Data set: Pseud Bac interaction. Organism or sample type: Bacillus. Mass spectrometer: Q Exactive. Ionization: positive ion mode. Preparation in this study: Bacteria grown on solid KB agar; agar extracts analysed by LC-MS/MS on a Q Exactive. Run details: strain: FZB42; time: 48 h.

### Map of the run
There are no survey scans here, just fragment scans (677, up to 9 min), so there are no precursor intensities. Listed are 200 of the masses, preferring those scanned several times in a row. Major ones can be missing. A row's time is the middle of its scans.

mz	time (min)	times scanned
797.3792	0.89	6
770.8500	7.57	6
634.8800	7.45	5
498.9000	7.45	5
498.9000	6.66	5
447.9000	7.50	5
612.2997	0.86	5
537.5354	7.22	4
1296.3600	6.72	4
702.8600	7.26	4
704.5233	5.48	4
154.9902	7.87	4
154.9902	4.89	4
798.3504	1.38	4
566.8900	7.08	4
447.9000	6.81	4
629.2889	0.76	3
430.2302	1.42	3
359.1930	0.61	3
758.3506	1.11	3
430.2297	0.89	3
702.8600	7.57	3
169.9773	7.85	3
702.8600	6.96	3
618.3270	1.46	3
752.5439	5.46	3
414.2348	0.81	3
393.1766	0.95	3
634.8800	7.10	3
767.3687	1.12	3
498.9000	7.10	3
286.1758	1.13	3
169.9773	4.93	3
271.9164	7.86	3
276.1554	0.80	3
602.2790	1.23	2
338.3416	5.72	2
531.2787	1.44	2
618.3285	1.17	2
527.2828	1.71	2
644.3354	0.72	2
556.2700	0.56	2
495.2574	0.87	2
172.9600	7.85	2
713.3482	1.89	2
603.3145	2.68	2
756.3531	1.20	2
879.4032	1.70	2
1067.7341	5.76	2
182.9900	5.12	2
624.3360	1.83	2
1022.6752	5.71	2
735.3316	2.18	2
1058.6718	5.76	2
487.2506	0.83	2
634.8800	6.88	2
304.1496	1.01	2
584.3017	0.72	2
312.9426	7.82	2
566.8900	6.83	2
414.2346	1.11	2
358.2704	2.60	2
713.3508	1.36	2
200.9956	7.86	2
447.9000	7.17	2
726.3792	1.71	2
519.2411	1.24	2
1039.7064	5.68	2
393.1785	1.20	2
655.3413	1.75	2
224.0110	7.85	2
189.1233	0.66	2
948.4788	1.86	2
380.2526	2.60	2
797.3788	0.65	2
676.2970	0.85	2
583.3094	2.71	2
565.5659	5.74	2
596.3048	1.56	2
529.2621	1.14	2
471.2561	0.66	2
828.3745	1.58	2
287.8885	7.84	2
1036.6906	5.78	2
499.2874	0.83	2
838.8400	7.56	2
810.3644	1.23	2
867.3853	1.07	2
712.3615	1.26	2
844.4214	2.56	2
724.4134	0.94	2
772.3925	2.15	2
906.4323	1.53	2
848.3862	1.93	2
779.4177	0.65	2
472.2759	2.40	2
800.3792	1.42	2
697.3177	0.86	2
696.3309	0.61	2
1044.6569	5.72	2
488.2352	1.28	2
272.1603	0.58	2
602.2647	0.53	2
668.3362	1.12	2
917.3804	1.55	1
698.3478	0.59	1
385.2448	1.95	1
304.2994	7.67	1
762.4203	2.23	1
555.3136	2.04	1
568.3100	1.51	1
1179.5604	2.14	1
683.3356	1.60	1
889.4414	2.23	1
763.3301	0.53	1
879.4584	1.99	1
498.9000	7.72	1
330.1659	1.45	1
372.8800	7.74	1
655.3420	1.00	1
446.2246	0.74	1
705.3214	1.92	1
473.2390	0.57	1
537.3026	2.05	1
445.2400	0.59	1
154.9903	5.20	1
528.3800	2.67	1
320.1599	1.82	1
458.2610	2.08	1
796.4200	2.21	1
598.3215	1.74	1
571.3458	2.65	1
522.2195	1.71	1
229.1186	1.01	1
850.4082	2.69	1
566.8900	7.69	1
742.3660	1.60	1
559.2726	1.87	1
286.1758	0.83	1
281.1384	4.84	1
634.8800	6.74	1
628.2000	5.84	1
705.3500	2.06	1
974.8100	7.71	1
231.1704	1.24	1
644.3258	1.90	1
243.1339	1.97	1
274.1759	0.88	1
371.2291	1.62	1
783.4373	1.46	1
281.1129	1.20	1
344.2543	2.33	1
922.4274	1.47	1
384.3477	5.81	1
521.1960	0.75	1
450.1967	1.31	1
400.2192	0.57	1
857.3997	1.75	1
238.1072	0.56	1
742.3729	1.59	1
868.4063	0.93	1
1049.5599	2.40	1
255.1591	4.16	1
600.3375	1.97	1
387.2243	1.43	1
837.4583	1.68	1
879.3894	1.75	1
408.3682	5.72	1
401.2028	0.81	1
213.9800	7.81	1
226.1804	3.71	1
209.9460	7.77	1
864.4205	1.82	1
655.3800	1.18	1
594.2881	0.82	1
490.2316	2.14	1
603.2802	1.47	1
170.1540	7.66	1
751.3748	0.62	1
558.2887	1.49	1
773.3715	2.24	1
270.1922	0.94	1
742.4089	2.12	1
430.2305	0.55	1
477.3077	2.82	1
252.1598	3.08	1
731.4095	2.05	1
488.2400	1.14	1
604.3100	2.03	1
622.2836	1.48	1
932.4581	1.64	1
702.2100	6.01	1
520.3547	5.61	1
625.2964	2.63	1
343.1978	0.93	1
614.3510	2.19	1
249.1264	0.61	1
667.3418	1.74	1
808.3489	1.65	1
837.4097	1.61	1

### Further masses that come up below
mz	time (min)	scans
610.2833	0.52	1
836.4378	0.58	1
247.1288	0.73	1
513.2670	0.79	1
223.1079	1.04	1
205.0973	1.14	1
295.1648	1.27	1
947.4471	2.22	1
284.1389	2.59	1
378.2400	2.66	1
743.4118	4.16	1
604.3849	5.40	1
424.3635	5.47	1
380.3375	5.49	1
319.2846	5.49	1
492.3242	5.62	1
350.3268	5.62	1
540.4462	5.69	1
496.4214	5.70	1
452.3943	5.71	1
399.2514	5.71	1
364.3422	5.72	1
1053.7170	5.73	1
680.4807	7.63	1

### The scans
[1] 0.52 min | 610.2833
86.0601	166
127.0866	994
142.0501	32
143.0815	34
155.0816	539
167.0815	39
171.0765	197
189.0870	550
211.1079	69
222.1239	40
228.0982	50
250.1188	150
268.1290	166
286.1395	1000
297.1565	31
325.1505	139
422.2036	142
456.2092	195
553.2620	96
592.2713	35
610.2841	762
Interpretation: Tentatively NCC(=O)N1CCCC1C(=O)N1CC(O)CC1C(=O)NCC(=O)N1CCCC1C(=O)N1CC(O)CC1C(=O)NCC(=O)O or a related isomer (C26H39N7O10, [M+H]+). Estimated probability 0.62.
Assigned peaks:
- 86.0601 C4H8NO+
- 171.0765 C7H11N2O3+
- 189.0870 C7H13N2O4+
- 211.1079 C10H15N2O3+
- 250.1188 C12H16N3O3+
- 268.1290 C12H18N3O4+
- 286.1395 C12H20N3O5+
- 456.2092 C19H30N5O8+
- 553.2620 C24H37N6O9+
- 610.2841 C26H40N7O10+ precursor

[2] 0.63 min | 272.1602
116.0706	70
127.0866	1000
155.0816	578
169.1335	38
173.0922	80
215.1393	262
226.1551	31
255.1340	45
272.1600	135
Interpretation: Likely Gly-Pro-Val, CC(C)C(NC(=O)C1CCCN1C(=O)CN)C(=O)O or a close isomer (C12H21N3O4, [M+H]+). Estimated probability 0.74.
Assigned peaks:
- 116.0706 C5H10NO2+
- 173.0922 C7H13N2O3+
- 215.1393 C10H19N2O3+
- 255.1340 C12H19N2O4+
- 272.1600 C12H22N3O4+ precursor

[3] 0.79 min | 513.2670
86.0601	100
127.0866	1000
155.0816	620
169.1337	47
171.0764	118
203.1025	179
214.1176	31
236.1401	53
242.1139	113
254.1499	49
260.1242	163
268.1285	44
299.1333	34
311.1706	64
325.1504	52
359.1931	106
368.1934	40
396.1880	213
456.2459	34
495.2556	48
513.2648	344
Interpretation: Likely CC(C)C(NC(=O)C1CCCN1C(=O)CN)C(=O)NCC(=O)N1CCCC1C(=O)NC(CO)C(=O)O or a close isomer (C22H36N6O8, [M+H]+). Estimated probability 0.70.
Assigned peaks:
- 86.0601 C4H8NO+
- 169.1337 C9H17N2O+
- 171.0764 C7H11N2O3+
- 203.1025 C8H15N2O4+
- 236.1401 C12H18N3O2+
- 242.1139 C10H16N3O4+
- 254.1499 C12H20N3O3+
- 260.1242 C10H18N3O5+
- 268.1285 C12H18N3O4+
- 325.1504 C14H21N4O5+
- 359.1931 C15H27N4O6+
- 368.1934 C16H26N5O5+
- 396.1880 C17H26N5O6+
- 495.2556 C22H35N6O7+
- 513.2648 C22H37N6O8+ precursor

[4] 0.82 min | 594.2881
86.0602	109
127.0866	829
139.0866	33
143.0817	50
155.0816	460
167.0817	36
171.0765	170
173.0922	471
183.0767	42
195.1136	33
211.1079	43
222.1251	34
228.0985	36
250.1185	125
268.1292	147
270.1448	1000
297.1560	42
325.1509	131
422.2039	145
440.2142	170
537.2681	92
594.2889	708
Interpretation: Tentatively NCC(=O)N1CCCC1C(=O)N1CC(O)CC1C(=O)NCC(=O)N1CCCC1C(=O)N1CC(O)CC1C(=O)NCC=O or a related isomer (C26H39N7O9, [M+H]+). Estimated probability 0.51.
Assigned peaks:
- 86.0602 C4H8NO+
- 143.0817 C6H11N2O2+
- 171.0765 C7H11N2O3+
- 173.0922 C7H13N2O3+
- 183.0767 C8H11N2O3+
- 211.1079 C10H15N2O3+
- 250.1185 C12H16N3O3+
- 270.1448 C12H20N3O4+
- 422.2039 C19H28N5O6+
- 440.2142 C19H30N5O7+
- 537.2681 C24H37N6O8+
- 594.2889 C26H40N7O9+ precursor

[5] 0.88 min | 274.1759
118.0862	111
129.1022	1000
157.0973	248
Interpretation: Tentatively Gly-Val-Val, CC(C)C(NC(=O)C(NC(=O)CN)C(C)C)C(=O)O or a related isomer (C12H23N3O4, [M+H]+). Estimated probability 0.63.
Assigned peaks:
- 118.0862 C5H12NO2+
- 129.1022 C6H13N2O+
- 157.0973 C7H13N2O2+

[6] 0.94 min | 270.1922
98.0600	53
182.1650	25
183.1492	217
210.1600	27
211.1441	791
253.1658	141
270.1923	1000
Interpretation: Tentatively cyclo(L-Leu-Arg), CC(C)CC1NC(=O)C(CCCNC(=N)N)NC1=O or a related isomer (C12H23N5O2, [M+H]+). Estimated probability 0.51.
Possible structures for C12H23N5O2 [M+H]+ (probability):
- cyclo(L-Leu-Arg), CC(C)CC1NC(=O)C(CCCNC(=N)N)NC1=O 0.36
- CCC(C)C1NC(=O)C(CCCNC(=N)N)NC1=O (in silico) 0.08
- other 0.56
Assigned peaks:
- 98.0600 C5H8NO+
- 183.1492 C10H19N2O+
- 211.1441 C11H19N2O2+
- 253.1658 C12H21N4O2+
- 270.1923 C12H24N5O2+ precursor

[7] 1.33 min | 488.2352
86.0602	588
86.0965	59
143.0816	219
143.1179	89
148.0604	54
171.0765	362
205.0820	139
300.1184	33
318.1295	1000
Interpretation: Tentatively CC(C)CC(NC(=O)CN)C(=O)N1CC(O)CC1C(=O)NCC(=O)NC(CCC(=O)O)C(=O)O or a related isomer (C20H33N5O9, [M+H]+). Estimated probability 0.52.
Possible structures for C20H33N5O9 [M+H]+ (probability):
- CC(C)CC(NC(=O)CN)C(=O)N1CC(O)CC1C(=O)NCC(=O)NC(CCC(=O)O)C(=O)O 0.41
- CCC(C)C(NC(=O)CN)C(=O)N1CC(O)CC1C(=O)NCC(=O)NC(CCC(=O)O)C(=O)O (in silico) 0.04
- other 0.55
Assigned peaks:
- 86.0602 C4H8NO+
- 86.0965 C5H12N+
- 143.0816 C6H11N2O2+
- 143.1179 C7H15N2O+
- 148.0604 C5H10NO4+
- 171.0765 C7H11N2O3+
- 205.0820 C7H13N2O5+
- 318.1295 C12H20N3O7+

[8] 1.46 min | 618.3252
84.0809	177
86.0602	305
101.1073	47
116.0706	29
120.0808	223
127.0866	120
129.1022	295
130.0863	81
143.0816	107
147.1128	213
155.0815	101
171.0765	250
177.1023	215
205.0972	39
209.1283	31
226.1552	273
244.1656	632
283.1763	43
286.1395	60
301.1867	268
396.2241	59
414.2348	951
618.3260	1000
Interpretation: Likely NCCCCC(NC(=O)C1CCCN1C(=O)CNC(=O)C1CC(O)CN1C(=O)C(Cc1ccccc1)NC(=O)CN)C(=O)O or a close isomer (C29H43N7O8, [M+H]+). Estimated probability 0.75. Class: Carboxylic acids and derivatives.
Assigned peaks:
- 84.0809 C5H10N+
- 86.0602 C4H8NO+
- 101.1073 C5H13N2+
- 120.0808 C8H10N+
- 129.1022 C6H13N2O+
- 130.0863 C6H12NO2+
- 143.0816 C6H11N2O2+
- 147.1128 C6H15N2O2+
- 171.0765 C7H11N2O3+
- 177.1023 C10H13N2O+
- 205.0972 C11H13N2O2+
- 226.1552 C11H20N3O2+
- 244.1656 C11H22N3O3+
- 286.1395 C12H20N3O5+
- 301.1867 C13H25N4O4+
- 396.2241 C18H30N5O5+
- 414.2348 C18H32N5O6+
- 618.3260 C29H44N7O8+ precursor

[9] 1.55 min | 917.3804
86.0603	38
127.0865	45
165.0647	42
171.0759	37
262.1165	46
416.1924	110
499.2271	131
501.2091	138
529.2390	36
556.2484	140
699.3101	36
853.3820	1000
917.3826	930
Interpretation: Tentatively CSCCC(NC(=O)C1CCCN1C(=O)CNC(=O)C1CC(O)CN1C(=O)C1CCCN1C(=O)CNC(=O)C1CC(O)CN1C(=O)C1CCCN1C(=O)CN)C(=O)NCC(=O)O or a related isomer (C38H58N10O13S, [M+Na]+). This ion alone may not settle the call. Estimated probability 0.51.

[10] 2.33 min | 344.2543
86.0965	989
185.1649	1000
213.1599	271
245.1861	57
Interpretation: Tentatively Val-Leu-Ile, CCC(C)C(NC(=O)C(CC(C)C)NC(=O)C(N)C(C)C)C(=O)O or a related isomer (C17H33N3O4, [M+H]+). Estimated probability 0.51. Class: Polypeptides.
Assigned peaks:
- 86.0965 C5H12N+
- 185.1649 C10H21N2O+
- 213.1599 C11H21N2O2+
- 245.1861 C12H25N2O3+

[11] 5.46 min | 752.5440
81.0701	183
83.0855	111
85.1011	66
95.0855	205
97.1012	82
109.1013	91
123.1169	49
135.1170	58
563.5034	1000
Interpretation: Level 3: PG 33:1 | C39H75O10P | [M+NH4]+. Only the total of carbons and double bonds is known.
Assigned peaks:
- 81.0701 C6H9+
- 83.0855 C6H11+
- 85.1011 C6H13+
- 95.0855 C7H11+
- 97.1012 C7H13+
- 109.1013 C8H13+
- 123.1169 C9H15+
- 135.1170 C10H15+
- 563.5034 C36H67O4+

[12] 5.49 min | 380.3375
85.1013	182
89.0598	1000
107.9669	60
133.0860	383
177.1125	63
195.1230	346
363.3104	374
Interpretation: Likely 3,6,9,12-Tetraoxatetracosan-1-ol, CCCCCCCCCCCCOCCOCCOCCOCCO or a close isomer (C20H42O5, [M+NH4]+). Estimated probability 0.83.
Assigned peaks:
- 85.1013 C6H13+
- 195.1230 C8H19O5+
- 363.3104 C20H43O5+

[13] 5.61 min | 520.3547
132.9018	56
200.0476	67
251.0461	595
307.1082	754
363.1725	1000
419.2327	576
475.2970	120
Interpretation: [M+NH4]+ of C30H47O4P; best candidate, uncertain: bis(2,4-ditert-butylphenyl) ethyl phosphate, CCOP(=O)(Oc1ccc(C(C)(C)C)cc1C(C)(C)C)Oc1ccc(C(C)(C)C)cc1C(C)(C)C. Estimated probability 0.64.
Possible structures for C30H47O4P [M+NH4]+ (probability):
- bis(2,4-ditert-butylphenyl) ethyl phosphate, CCOP(=O)(Oc1ccc(C(C)(C)C)cc1C(C)(C)C)Oc1ccc(C(C)(C)C)cc1C(C)(C)C 0.64
- other 0.36
Assigned peaks:
- 200.0476 C8H11NO3P+
- 251.0461 C12H12O4P+
- 307.1082 C16H20O4P+
- 363.1725 C20H28O4P+
- 419.2327 C24H36O4P+
- 475.2970 C28H44O4P+

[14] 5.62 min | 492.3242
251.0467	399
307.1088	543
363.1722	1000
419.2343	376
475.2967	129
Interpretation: [M+NH4]+ of C28H43O4P; best candidate, uncertain: bis(2,4-ditert-butylphenyl) hydrogen phosphate, CC(C)(C)c1ccc(OP(=O)(O)Oc2ccc(C(C)(C)C)cc2C(C)(C)C)c(C(C)(C)C)c1. Estimated probability 0.64. Class: Organic phosphoric acids and derivatives.
Possible structures for C28H43O4P [M+NH4]+ (probability):
- bis(2,4-ditert-butylphenyl) hydrogen phosphate, CC(C)(C)c1ccc(OP(=O)(O)Oc2ccc(C(C)(C)C)cc2C(C)(C)C)c(C(C)(C)C)c1 0.64
- bis(2,6-ditert-butylphenyl) hydrogen phosphate, CC(C)(C)c1cccc(C(C)(C)C)c1OP(=O)(O)Oc1c(C(C)(C)C)cccc1C(C)(C)C 0.04
- bis(3,5-ditert-butylphenyl) hydrogen phosphate, CC(C)(C)c1cc(OP(=O)(O)Oc2cc(C(C)(C)C)cc(C(C)(C)C)c2)cc(C(C)(C)C)c1 0.03
- other 0.29
Assigned peaks:
- 251.0467 C12H12O4P+
- 307.1088 C16H20O4P+
- 363.1722 C20H28O4P+
- 419.2343 C24H36O4P+
- 475.2967 C28H44O4P+

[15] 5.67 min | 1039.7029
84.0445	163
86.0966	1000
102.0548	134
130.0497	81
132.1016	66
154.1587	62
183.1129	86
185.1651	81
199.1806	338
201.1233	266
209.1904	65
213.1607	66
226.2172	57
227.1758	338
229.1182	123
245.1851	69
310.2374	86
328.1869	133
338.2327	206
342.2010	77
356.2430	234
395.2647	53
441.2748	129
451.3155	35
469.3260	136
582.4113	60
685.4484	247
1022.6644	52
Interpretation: [M+NH4]+ of C52H91N7O13: Surfactin B, CC(C)CCCCCCCCC1CC(=O)NC(CCC(=O)O)C(=O)NC(CC(C)C)C(=O)NC(CC(C)C)C(=O)NC(C(C)C)C(=O)NC(CC(=O)O)C(=O)NC(CC(C)C)C(=O)NC(CC(C)C)C(=O)O1, or an isomer much like it. Estimated probability 0.98. Class: Peptidomimetics.
Possible structures for C52H91N7O13 [M+NH4]+ (probability):
- Surfactin B, CC(C)CCCCCCCCC1CC(=O)NC(CCC(=O)O)C(=O)NC(CC(C)C)C(=O)NC(CC(C)C)C(=O)NC(C(C)C)C(=O)NC(CC(=O)O)C(=O)NC(CC(C)C)C(=O)NC(CC(C)C)C(=O)O1 0.17
- Surfactin, CCCCCCCCCCCC1CC(=O)NC(CCC(=O)O)C(=O)NC(CC(C)C)C(=O)NC(CC(C)C)C(=O)NC(C(C)C)C(=O)NC(CC(=O)O)C(=O)NC(CC(C)C)C(=O)NC(CC(C)C)C(=O)O1 0.09
- CCC(C)C1NC(=O)C(CC(C)C)NC(=O)C(CC(=O)O)NC(=O)C(C(C)C)NC(=O)C(CC(C)C)NC(=O)C(CC(C)C)NC(=O)C(CCC(=O)O)NC(=O)CC(CCCCCCCCC(C)C)OC1=O 0.06
- CCC(C)CCCCCCCC1CC(=O)NC(CCC(=O)O)C(=O)NC(CC(C)C)C(=O)NC(CC(C)C)C(=O)NC(C(C)C)C(=O)NC(CC(=O)O)C(=O)NC(CC(C)C)C(=O)NC(CC(C)C)C(=O)O1 0.04
- other 0.64
Assigned peaks:
- 84.0445 C4H6NO+
- 86.0966 C5H12N+
- 102.0548 C4H8NO2+
- 130.0497 C5H8NO3+
- 132.1016 C6H14NO2+
- 154.1587 C10H20N+
- 183.1129 C9H15N2O2+
- 185.1651 C10H21N2O+
- 199.1806 C11H23N2O+
- 201.1233 C9H17N2O3+
- 209.1904 C14H25O+
- 213.1607 C11H21N2O2+
- 226.2172 C14H28NO+
- 227.1758 C12H23N2O2+
- 229.1182 C10H17N2O4+
- 245.1851 C12H25N2O3+
- 310.2374 C18H32NO3+

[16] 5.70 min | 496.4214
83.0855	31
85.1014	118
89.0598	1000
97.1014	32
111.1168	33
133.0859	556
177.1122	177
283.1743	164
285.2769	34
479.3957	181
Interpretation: Tentatively 3,6,9,12,15,18-Hexaoxadotriacontan-1-ol, CCCCCCCCCCCCCCOCCOCCOCCOCCOCCOCCO or a related isomer (C26H54O7, [M+NH4]+). Estimated probability 0.59.
Assigned peaks:
- 85.1014 C6H13+
- 283.1743 C12H27O7+
- 479.3957 C26H55O7+

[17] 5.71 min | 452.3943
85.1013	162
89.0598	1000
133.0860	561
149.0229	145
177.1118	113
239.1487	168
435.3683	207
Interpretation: Tentatively CCCCCCCCCCCCCCOCCOCCOCCOCCOCCO or a related isomer (C24H50O6, [M+NH4]+). Estimated probability 0.54. Class: Organooxygen compounds.
Assigned peaks:
- 85.1013 C6H13+
- 239.1487 C10H23O6+
- 435.3683 C24H51O6+

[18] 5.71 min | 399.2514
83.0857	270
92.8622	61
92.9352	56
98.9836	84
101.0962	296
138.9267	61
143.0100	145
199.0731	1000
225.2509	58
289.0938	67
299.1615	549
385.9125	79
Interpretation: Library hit: Tri(butoxyethyl)phosphate; C18H39O7P; [M+H]+; CCCCOCCOP(=O)(OCCOCCCC)OCCOCCCC.
Assigned peaks:
- 83.0857 C6H11+
- 98.9836 H4O4P+
- 101.0962 C6H13O+
- 143.0100 C2H8O5P+
- 199.0731 C6H16O5P+
- 299.1615 C12H28O6P+

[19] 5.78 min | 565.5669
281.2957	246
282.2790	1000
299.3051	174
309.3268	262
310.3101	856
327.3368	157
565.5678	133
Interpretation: Likely N-[2-(hexadecanoylamino)ethyl]octadecanamide, CCCCCCCCCCCCCCCCCC(=O)NCCNC(=O)CCCCCCCCCCCCCCC or a close isomer (C36H72N2O2, [M+H]+). Estimated probability 0.73.
Assigned peaks:
- 281.2957 C18H37N2+
- 282.2790 C18H36NO+
- 299.3051 C18H39N2O+
- 309.3268 C20H41N2+
- 310.3101 C20H40NO+
- 327.3368 C20H43N2O+
- 565.5678 C36H73N2O2+ precursor

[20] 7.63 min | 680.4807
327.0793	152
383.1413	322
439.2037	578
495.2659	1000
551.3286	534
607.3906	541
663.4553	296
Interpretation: Likely Tris(2,4-di-tert-butylphenyl)phosphate, CC(C)(C)c1ccc(OP(=O)(Oc2ccc(C(C)(C)C)cc2C(C)(C)C)Oc2ccc(C(C)(C)C)cc2C(C)(C)C)c(C(C)(C)C)c1 (C42H63O4P, [M+NH4]+). Estimated probability 0.71. Class: Organic phosphoric acids and derivatives.
Possible structures for C42H63O4P [M+NH4]+ (probability):
- Tris(2,4-di-tert-butylphenyl)phosphate, CC(C)(C)c1ccc(OP(=O)(Oc2ccc(C(C)(C)C)cc2C(C)(C)C)Oc2ccc(C(C)(C)C)cc2C(C)(C)C)c(C(C)(C)C)c1 0.71
- other 0.29
Assigned peaks:
- 383.1413 C22H24O4P+
- 439.2037 C26H32O4P+
- 495.2659 C30H40O4P+
- 551.3286 C34H48O4P+
- 607.3906 C38H56O4P+
- 663.4553 C42H64O4P+

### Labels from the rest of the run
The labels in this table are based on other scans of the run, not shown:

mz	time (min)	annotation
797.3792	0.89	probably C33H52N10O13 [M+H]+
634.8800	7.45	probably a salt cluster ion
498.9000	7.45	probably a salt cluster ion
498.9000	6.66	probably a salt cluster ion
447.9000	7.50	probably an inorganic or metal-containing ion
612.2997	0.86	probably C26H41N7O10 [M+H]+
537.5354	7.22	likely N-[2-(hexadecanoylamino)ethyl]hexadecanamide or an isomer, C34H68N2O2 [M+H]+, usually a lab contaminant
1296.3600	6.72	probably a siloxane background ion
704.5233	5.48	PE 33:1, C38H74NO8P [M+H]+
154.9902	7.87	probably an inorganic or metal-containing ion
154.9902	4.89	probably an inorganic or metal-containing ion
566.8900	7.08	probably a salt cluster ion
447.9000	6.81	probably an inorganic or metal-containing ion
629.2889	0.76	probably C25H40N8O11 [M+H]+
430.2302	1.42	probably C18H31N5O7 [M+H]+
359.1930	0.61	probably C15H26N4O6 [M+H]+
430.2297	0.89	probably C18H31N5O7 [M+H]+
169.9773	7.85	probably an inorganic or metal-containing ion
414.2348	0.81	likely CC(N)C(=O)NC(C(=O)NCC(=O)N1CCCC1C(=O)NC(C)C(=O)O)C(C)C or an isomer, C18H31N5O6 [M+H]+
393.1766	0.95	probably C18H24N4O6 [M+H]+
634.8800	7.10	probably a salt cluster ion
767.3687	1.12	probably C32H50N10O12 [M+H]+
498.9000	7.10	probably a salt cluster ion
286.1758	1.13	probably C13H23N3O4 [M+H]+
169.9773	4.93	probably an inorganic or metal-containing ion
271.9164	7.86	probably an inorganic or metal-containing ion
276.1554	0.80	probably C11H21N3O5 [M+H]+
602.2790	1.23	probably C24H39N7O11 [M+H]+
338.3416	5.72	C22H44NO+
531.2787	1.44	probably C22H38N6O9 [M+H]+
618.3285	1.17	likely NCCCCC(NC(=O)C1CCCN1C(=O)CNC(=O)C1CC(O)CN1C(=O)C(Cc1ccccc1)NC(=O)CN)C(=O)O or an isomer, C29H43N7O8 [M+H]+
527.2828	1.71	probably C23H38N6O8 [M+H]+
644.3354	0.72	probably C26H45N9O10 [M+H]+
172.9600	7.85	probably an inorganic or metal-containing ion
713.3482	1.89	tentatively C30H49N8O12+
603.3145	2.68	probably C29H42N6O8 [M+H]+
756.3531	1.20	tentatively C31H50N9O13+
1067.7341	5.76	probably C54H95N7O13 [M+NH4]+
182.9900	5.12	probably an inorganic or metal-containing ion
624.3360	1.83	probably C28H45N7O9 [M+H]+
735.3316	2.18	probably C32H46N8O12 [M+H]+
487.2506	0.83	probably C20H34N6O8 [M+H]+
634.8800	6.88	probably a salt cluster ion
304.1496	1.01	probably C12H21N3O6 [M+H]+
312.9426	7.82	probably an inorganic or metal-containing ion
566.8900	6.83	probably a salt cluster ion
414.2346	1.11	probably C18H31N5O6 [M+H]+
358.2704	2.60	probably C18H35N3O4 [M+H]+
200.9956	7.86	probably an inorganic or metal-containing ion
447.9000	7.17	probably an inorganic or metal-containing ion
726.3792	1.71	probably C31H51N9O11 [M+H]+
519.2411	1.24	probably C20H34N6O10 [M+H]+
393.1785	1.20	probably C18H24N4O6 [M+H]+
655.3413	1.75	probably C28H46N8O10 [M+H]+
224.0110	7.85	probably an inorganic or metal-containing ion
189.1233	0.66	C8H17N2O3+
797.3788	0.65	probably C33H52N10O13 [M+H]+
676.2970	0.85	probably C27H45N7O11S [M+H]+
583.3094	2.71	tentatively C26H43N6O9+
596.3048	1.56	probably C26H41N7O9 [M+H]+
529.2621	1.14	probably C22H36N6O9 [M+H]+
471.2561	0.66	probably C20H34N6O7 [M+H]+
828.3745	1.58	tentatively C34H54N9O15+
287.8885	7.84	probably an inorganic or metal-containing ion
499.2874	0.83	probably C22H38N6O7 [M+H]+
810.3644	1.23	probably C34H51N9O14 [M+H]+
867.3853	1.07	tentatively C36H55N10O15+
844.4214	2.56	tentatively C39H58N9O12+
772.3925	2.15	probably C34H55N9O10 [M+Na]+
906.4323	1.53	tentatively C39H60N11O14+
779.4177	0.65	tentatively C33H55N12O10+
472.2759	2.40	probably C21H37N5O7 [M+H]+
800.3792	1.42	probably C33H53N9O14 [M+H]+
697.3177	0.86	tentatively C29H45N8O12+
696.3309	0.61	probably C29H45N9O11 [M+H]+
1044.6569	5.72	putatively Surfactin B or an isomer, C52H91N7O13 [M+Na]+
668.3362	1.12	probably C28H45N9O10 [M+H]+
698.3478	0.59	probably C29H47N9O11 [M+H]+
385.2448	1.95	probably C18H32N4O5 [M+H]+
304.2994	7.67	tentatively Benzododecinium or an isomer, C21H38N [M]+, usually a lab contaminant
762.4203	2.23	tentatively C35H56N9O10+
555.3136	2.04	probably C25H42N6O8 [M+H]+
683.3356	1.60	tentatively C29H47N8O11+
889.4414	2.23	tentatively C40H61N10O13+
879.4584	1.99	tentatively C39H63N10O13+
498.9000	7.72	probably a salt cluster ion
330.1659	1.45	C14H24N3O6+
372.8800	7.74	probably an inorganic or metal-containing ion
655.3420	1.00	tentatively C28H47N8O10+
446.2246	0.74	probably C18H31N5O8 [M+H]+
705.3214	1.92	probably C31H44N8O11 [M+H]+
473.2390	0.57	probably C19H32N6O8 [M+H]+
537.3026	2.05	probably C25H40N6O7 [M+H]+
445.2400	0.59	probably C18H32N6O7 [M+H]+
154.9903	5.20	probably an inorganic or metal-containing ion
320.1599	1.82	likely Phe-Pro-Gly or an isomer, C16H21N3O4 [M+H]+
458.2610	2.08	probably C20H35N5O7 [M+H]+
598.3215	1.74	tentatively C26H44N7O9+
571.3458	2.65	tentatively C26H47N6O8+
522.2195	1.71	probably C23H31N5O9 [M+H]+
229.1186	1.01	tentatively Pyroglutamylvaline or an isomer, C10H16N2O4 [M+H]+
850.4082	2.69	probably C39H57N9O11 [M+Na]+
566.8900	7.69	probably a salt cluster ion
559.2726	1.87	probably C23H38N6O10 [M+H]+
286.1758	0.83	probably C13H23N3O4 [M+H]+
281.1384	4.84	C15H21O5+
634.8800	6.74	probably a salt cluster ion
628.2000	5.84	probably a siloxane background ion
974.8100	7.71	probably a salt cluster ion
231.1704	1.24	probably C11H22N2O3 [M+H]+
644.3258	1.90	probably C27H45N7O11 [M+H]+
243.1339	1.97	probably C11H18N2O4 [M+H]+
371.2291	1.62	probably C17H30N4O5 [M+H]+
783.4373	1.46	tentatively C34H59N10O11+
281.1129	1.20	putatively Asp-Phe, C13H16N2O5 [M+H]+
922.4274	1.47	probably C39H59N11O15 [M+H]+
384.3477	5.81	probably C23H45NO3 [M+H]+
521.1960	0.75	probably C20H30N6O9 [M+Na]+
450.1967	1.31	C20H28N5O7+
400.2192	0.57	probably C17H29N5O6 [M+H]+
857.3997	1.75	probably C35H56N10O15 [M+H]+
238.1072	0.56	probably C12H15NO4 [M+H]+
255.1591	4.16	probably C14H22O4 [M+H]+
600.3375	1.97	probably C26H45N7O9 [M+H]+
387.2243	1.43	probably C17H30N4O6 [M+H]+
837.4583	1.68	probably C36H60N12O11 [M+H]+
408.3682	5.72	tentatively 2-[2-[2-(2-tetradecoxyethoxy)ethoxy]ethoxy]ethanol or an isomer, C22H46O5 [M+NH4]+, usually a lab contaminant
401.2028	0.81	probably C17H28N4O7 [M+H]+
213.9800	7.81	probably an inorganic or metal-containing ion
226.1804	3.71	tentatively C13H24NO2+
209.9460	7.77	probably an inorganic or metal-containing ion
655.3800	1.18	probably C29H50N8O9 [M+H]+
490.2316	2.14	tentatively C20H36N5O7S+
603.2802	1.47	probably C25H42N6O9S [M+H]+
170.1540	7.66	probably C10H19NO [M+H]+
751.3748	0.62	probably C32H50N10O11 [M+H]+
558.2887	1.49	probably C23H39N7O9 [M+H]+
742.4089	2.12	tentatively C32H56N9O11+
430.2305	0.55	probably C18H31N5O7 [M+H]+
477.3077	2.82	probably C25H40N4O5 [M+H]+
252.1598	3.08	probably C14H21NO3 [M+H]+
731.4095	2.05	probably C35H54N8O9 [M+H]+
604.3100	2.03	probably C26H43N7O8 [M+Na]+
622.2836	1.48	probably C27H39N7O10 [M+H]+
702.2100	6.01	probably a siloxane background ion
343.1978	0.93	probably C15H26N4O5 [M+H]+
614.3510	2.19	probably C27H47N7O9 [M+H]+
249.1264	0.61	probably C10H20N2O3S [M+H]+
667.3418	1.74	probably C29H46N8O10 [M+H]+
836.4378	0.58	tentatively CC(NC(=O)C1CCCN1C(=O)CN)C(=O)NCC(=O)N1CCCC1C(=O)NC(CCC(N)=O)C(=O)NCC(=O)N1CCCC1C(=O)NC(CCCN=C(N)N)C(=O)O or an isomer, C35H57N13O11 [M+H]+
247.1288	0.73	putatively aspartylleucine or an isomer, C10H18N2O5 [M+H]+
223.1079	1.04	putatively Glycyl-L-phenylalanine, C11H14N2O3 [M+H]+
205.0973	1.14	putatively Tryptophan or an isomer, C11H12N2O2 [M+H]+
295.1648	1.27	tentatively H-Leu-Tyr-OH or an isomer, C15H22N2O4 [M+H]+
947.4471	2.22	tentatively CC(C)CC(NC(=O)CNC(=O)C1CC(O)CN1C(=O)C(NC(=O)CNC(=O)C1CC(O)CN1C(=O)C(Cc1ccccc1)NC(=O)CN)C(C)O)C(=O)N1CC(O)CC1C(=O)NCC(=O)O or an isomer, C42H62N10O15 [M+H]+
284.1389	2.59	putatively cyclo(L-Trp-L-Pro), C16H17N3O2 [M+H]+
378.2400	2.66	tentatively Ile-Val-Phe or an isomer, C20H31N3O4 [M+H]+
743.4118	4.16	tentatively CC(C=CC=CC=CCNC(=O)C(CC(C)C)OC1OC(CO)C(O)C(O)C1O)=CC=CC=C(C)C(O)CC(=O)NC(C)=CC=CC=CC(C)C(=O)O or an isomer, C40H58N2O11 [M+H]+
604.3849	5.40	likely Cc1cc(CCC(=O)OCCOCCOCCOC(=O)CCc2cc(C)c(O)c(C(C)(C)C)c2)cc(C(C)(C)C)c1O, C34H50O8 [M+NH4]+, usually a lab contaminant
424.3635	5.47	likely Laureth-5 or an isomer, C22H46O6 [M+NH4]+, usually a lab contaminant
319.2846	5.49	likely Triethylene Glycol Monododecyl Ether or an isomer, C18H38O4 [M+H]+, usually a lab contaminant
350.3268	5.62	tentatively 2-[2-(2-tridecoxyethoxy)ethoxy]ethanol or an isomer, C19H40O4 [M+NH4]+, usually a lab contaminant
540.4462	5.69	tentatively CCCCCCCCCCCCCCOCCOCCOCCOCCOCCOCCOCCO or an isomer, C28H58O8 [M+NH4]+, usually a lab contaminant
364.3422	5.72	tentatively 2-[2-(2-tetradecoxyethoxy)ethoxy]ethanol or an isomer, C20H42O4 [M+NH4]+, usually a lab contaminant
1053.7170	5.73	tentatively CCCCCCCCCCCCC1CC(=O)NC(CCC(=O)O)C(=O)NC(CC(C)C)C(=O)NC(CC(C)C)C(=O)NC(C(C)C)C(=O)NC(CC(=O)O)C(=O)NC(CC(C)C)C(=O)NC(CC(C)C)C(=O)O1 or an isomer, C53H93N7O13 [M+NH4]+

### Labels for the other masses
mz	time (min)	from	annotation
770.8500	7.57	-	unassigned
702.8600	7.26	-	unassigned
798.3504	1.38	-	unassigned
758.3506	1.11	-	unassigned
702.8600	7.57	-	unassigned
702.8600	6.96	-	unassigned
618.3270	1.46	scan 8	likely NCCCCC(NC(=O)C1CCCN1C(=O)CNC(=O)C1CC(O)CN1C(=O)C(Cc1ccccc1)NC(=O)CN)C(=O)O or an isomer, C29H43N7O8 [M+H]+
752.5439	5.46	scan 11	PG 33:1 or its isomer BMP, C39H75O10P [M+NH4]+
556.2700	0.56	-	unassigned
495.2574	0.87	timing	probably [M+H-H2O]+ of the molecule that gives 513.2670 (C22H36N6O8)
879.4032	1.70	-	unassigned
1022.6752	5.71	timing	probably [M+H]+ of the molecule that gives 1044.6569 (putatively Surfactin B or an isomer)
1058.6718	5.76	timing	probably [M+Na]+ of the molecule that gives 1053.7170 (C53H93N7O13)
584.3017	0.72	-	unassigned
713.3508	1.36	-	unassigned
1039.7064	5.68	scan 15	Surfactin B or an isomer, C52H91N7O13 [M+NH4]+
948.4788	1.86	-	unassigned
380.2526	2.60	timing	probably [M+Na]+ of the molecule that gives 358.2704 (C18H35N3O4)
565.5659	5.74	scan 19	likely N-[2-(hexadecanoylamino)ethyl]octadecanamide or an isomer, C36H72N2O2 [M+H]+, usually a lab contaminant
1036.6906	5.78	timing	probably [M+H]+ of the molecule that gives 1053.7170 (C53H93N7O13)
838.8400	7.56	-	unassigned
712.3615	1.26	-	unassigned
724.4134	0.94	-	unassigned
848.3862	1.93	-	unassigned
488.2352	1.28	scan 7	tentatively CC(C)CC(NC(=O)CN)C(=O)N1CC(O)CC1C(=O)NCC(=O)NC(CCC(=O)O)C(=O)O or an isomer, C20H33N5O9 [M+H]+
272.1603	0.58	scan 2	likely Gly-Pro-Val or an isomer, C12H21N3O4 [M+H]+
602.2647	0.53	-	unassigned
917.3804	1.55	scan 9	tentatively CSCCC(NC(=O)C1CCCN1C(=O)CNC(=O)C1CC(O)CN1C(=O)C1CCCN1C(=O)CNC(=O)C1CC(O)CN1C(=O)C1CCCN1C(=O)CN)C(=O)NCC(=O)O or an isomer, C38H58N10O13S [M+Na]+
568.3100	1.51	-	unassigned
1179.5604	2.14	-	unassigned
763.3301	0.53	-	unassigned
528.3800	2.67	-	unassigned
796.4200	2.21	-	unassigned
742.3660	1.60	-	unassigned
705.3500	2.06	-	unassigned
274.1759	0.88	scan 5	tentatively Gly-Val-Val or an isomer, C12H23N3O4 [M+H]+
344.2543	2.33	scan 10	tentatively Val-Leu-Ile or an isomer, C17H33N3O4 [M+H]+
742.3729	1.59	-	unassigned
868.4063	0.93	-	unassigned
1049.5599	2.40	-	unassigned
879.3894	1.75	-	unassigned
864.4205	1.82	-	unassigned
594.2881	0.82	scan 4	tentatively NCC(=O)N1CCCC1C(=O)N1CC(O)CC1C(=O)NCC(=O)N1CCCC1C(=O)N1CC(O)CC1C(=O)NCC=O or an isomer, C26H39N7O9 [M+H]+
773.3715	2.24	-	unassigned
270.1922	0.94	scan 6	tentatively cyclo(L-Leu-Arg) or an isomer, C12H23N5O2 [M+H]+
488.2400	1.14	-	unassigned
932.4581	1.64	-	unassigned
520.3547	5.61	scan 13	tentatively bis(2,4-ditert-butylphenyl) ethyl phosphate, C30H47O4P [M+NH4]+, usually a lab contaminant
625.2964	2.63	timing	probably [M+Na]+ of the molecule that gives 603.3145 (C29H42N6O8)
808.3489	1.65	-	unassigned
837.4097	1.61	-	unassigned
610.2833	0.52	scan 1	tentatively NCC(=O)N1CCCC1C(=O)N1CC(O)CC1C(=O)NCC(=O)N1CCCC1C(=O)N1CC(O)CC1C(=O)NCC(=O)O or an isomer, C26H39N7O10 [M+H]+
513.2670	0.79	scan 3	likely CC(C)C(NC(=O)C1CCCN1C(=O)CN)C(=O)NCC(=O)N1CCCC1C(=O)NC(CO)C(=O)O or an isomer, C22H36N6O8 [M+H]+
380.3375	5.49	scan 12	likely 3,6,9,12-Tetraoxatetracosan-1-ol or an isomer, C20H42O5 [M+NH4]+, usually a lab contaminant
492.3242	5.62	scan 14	tentatively bis(2,4-ditert-butylphenyl) hydrogen phosphate, C28H43O4P [M+NH4]+, usually a lab contaminant
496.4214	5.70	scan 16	tentatively 3,6,9,12,15,18-Hexaoxadotriacontan-1-ol or an isomer, C26H54O7 [M+NH4]+, usually a lab contaminant
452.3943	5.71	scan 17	tentatively CCCCCCCCCCCCCCOCCOCCOCCOCCOCCO or an isomer, C24H50O6 [M+NH4]+, usually a lab contaminant
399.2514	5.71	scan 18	putatively Tri(butoxyethyl)phosphate, C18H39O7P [M+H]+, usually a lab contaminant
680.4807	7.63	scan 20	likely Tris(2,4-di-tert-butylphenyl)phosphate, C42H63O4P [M+NH4]+, usually a lab contaminant

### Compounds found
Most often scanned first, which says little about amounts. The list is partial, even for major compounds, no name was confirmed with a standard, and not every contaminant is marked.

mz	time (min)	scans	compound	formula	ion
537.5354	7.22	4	likely N-[2-(hexadecanoylamino)ethyl]hexadecanamide or an isomer, usually a lab contaminant	C34H68N2O2	[M+H]+
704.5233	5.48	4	PE 33:1	C38H74NO8P	[M+H]+
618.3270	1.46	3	likely NCCCCC(NC(=O)C1CCCN1C(=O)CNC(=O)C1CC(O)CN1C(=O)C(Cc1ccccc1)NC(=O)CN)C(=O)O or an isomer	C29H43N7O8	[M+H]+
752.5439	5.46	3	PG 33:1 or its isomer BMP	C39H75O10P	[M+NH4]+
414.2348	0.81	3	likely CC(N)C(=O)NC(C(=O)NCC(=O)N1CCCC1C(=O)NC(C)C(=O)O)C(C)C or an isomer	C18H31N5O6	[M+H]+
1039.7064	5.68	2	Surfactin B or an isomer	C52H91N7O13	[M+NH4]+
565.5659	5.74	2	likely N-[2-(hexadecanoylamino)ethyl]octadecanamide or an isomer, usually a lab contaminant	C36H72N2O2	[M+H]+
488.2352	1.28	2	tentatively CC(C)CC(NC(=O)CN)C(=O)N1CC(O)CC1C(=O)NCC(=O)NC(CCC(=O)O)C(=O)O or an isomer	C20H33N5O9	[M+H]+
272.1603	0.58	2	likely Gly-Pro-Val or an isomer	C12H21N3O4	[M+H]+
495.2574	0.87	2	likely CC(C)C(NC(=O)C1CCCN1C(=O)CN)C(=O)NCC(=O)N1CCCC1C(=O)NC(CO)C(=O)O or an isomer	C22H36N6O8	probably [M+H-H2O]+
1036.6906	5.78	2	tentatively CCCCCCCCCCCCC1CC(=O)NC(CCC(=O)O)C(=O)NC(CC(C)C)C(=O)NC(CC(C)C)C(=O)NC(C(C)C)C(=O)NC(CC(=O)O)C(=O)NC(CC(C)C)C(=O)NC(CC(C)C)C(=O)O1 or an isomer	C53H93N7O13	probably [M+H]+
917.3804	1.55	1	tentatively CSCCC(NC(=O)C1CCCN1C(=O)CNC(=O)C1CC(O)CN1C(=O)C1CCCN1C(=O)CNC(=O)C1CC(O)CN1C(=O)C1CCCN1C(=O)CN)C(=O)NCC(=O)O or an isomer	C38H58N10O13S	[M+Na]+
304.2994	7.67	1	tentatively Benzododecinium or an isomer, usually a lab contaminant	C21H38N	[M]+
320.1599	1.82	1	likely Phe-Pro-Gly or an isomer	C16H21N3O4	[M+H]+
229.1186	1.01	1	tentatively Pyroglutamylvaline or an isomer	C10H16N2O4	[M+H]+
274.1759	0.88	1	tentatively Gly-Val-Val or an isomer	C12H23N3O4	[M+H]+
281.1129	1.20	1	putatively Asp-Phe	C13H16N2O5	[M+H]+
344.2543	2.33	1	tentatively Val-Leu-Ile or an isomer	C17H33N3O4	[M+H]+
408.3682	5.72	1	tentatively 2-[2-[2-(2-tetradecoxyethoxy)ethoxy]ethoxy]ethanol or an isomer, usually a lab contaminant	C22H46O5	[M+NH4]+
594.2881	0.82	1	tentatively NCC(=O)N1CCCC1C(=O)N1CC(O)CC1C(=O)NCC(=O)N1CCCC1C(=O)N1CC(O)CC1C(=O)NCC=O or an isomer	C26H39N7O9	[M+H]+
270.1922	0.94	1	tentatively cyclo(L-Leu-Arg) or an isomer	C12H23N5O2	[M+H]+
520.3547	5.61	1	tentatively bis(2,4-ditert-butylphenyl) ethyl phosphate, usually a lab contaminant	C30H47O4P	[M+NH4]+
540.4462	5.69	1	tentatively CCCCCCCCCCCCCCOCCOCCOCCOCCOCCOCCOCCO or an isomer, usually a lab contaminant	C28H58O8	[M+NH4]+
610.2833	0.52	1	tentatively NCC(=O)N1CCCC1C(=O)N1CC(O)CC1C(=O)NCC(=O)N1CCCC1C(=O)N1CC(O)CC1C(=O)NCC(=O)O or an isomer	C26H39N7O10	[M+H]+
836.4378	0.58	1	tentatively CC(NC(=O)C1CCCN1C(=O)CN)C(=O)NCC(=O)N1CCCC1C(=O)NC(CCC(N)=O)C(=O)NCC(=O)N1CCCC1C(=O)NC(CCCN=C(N)N)C(=O)O or an isomer	C35H57N13O11	[M+H]+
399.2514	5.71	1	putatively Tri(butoxyethyl)phosphate, usually a lab contaminant	C18H39O7P	[M+H]+
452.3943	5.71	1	tentatively CCCCCCCCCCCCCCOCCOCCOCCOCCOCCO or an isomer, usually a lab contaminant	C24H50O6	[M+NH4]+
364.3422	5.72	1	tentatively 2-[2-(2-tetradecoxyethoxy)ethoxy]ethanol or an isomer, usually a lab contaminant	C20H42O4	[M+NH4]+
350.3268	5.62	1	tentatively 2-[2-(2-tridecoxyethoxy)ethoxy]ethanol or an isomer, usually a lab contaminant	C19H40O4	[M+NH4]+
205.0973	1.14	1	putatively Tryptophan or an isomer	C11H12N2O2	[M+H]+
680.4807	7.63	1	likely Tris(2,4-di-tert-butylphenyl)phosphate, usually a lab contaminant	C42H63O4P	[M+NH4]+
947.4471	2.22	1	tentatively CC(C)CC(NC(=O)CNC(=O)C1CC(O)CN1C(=O)C(NC(=O)CNC(=O)C1CC(O)CN1C(=O)C(Cc1ccccc1)NC(=O)CN)C(C)O)C(=O)N1CC(O)CC1C(=O)NCC(=O)O or an isomer	C42H62N10O15	[M+H]+
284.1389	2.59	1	putatively cyclo(L-Trp-L-Pro)	C16H17N3O2	[M+H]+
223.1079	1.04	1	putatively Glycyl-L-phenylalanine	C11H14N2O3	[M+H]+
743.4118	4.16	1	tentatively CC(C=CC=CC=CCNC(=O)C(CC(C)C)OC1OC(CO)C(O)C(O)C1O)=CC=CC=C(C)C(O)CC(=O)NC(C)=CC=CC=CC(C)C(=O)O or an isomer	C40H58N2O11	[M+H]+
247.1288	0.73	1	putatively aspartylleucine or an isomer	C10H18N2O5	[M+H]+
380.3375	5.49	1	likely 3,6,9,12-Tetraoxatetracosan-1-ol or an isomer, usually a lab contaminant	C20H42O5	[M+NH4]+
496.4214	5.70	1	tentatively 3,6,9,12,15,18-Hexaoxadotriacontan-1-ol or an isomer, usually a lab contaminant	C26H54O7	[M+NH4]+
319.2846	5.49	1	likely Triethylene Glycol Monododecyl Ether or an isomer, usually a lab contaminant	C18H38O4	[M+H]+
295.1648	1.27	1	tentatively H-Leu-Tyr-OH or an isomer	C15H22N2O4	[M+H]+
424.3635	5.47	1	likely Laureth-5 or an isomer, usually a lab contaminant	C22H46O6	[M+NH4]+
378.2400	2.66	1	tentatively Ile-Val-Phe or an isomer	C20H31N3O4	[M+H]+
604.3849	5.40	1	likely Cc1cc(CCC(=O)OCCOCCOCCOC(=O)CCc2cc(C)c(O)c(C(C)(C)C)c2)cc(C(C)(C)C)c1O, usually a lab contaminant	C34H50O8	[M+NH4]+
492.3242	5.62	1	tentatively bis(2,4-ditert-butylphenyl) hydrogen phosphate, usually a lab contaminant	C28H43O4P	[M+NH4]+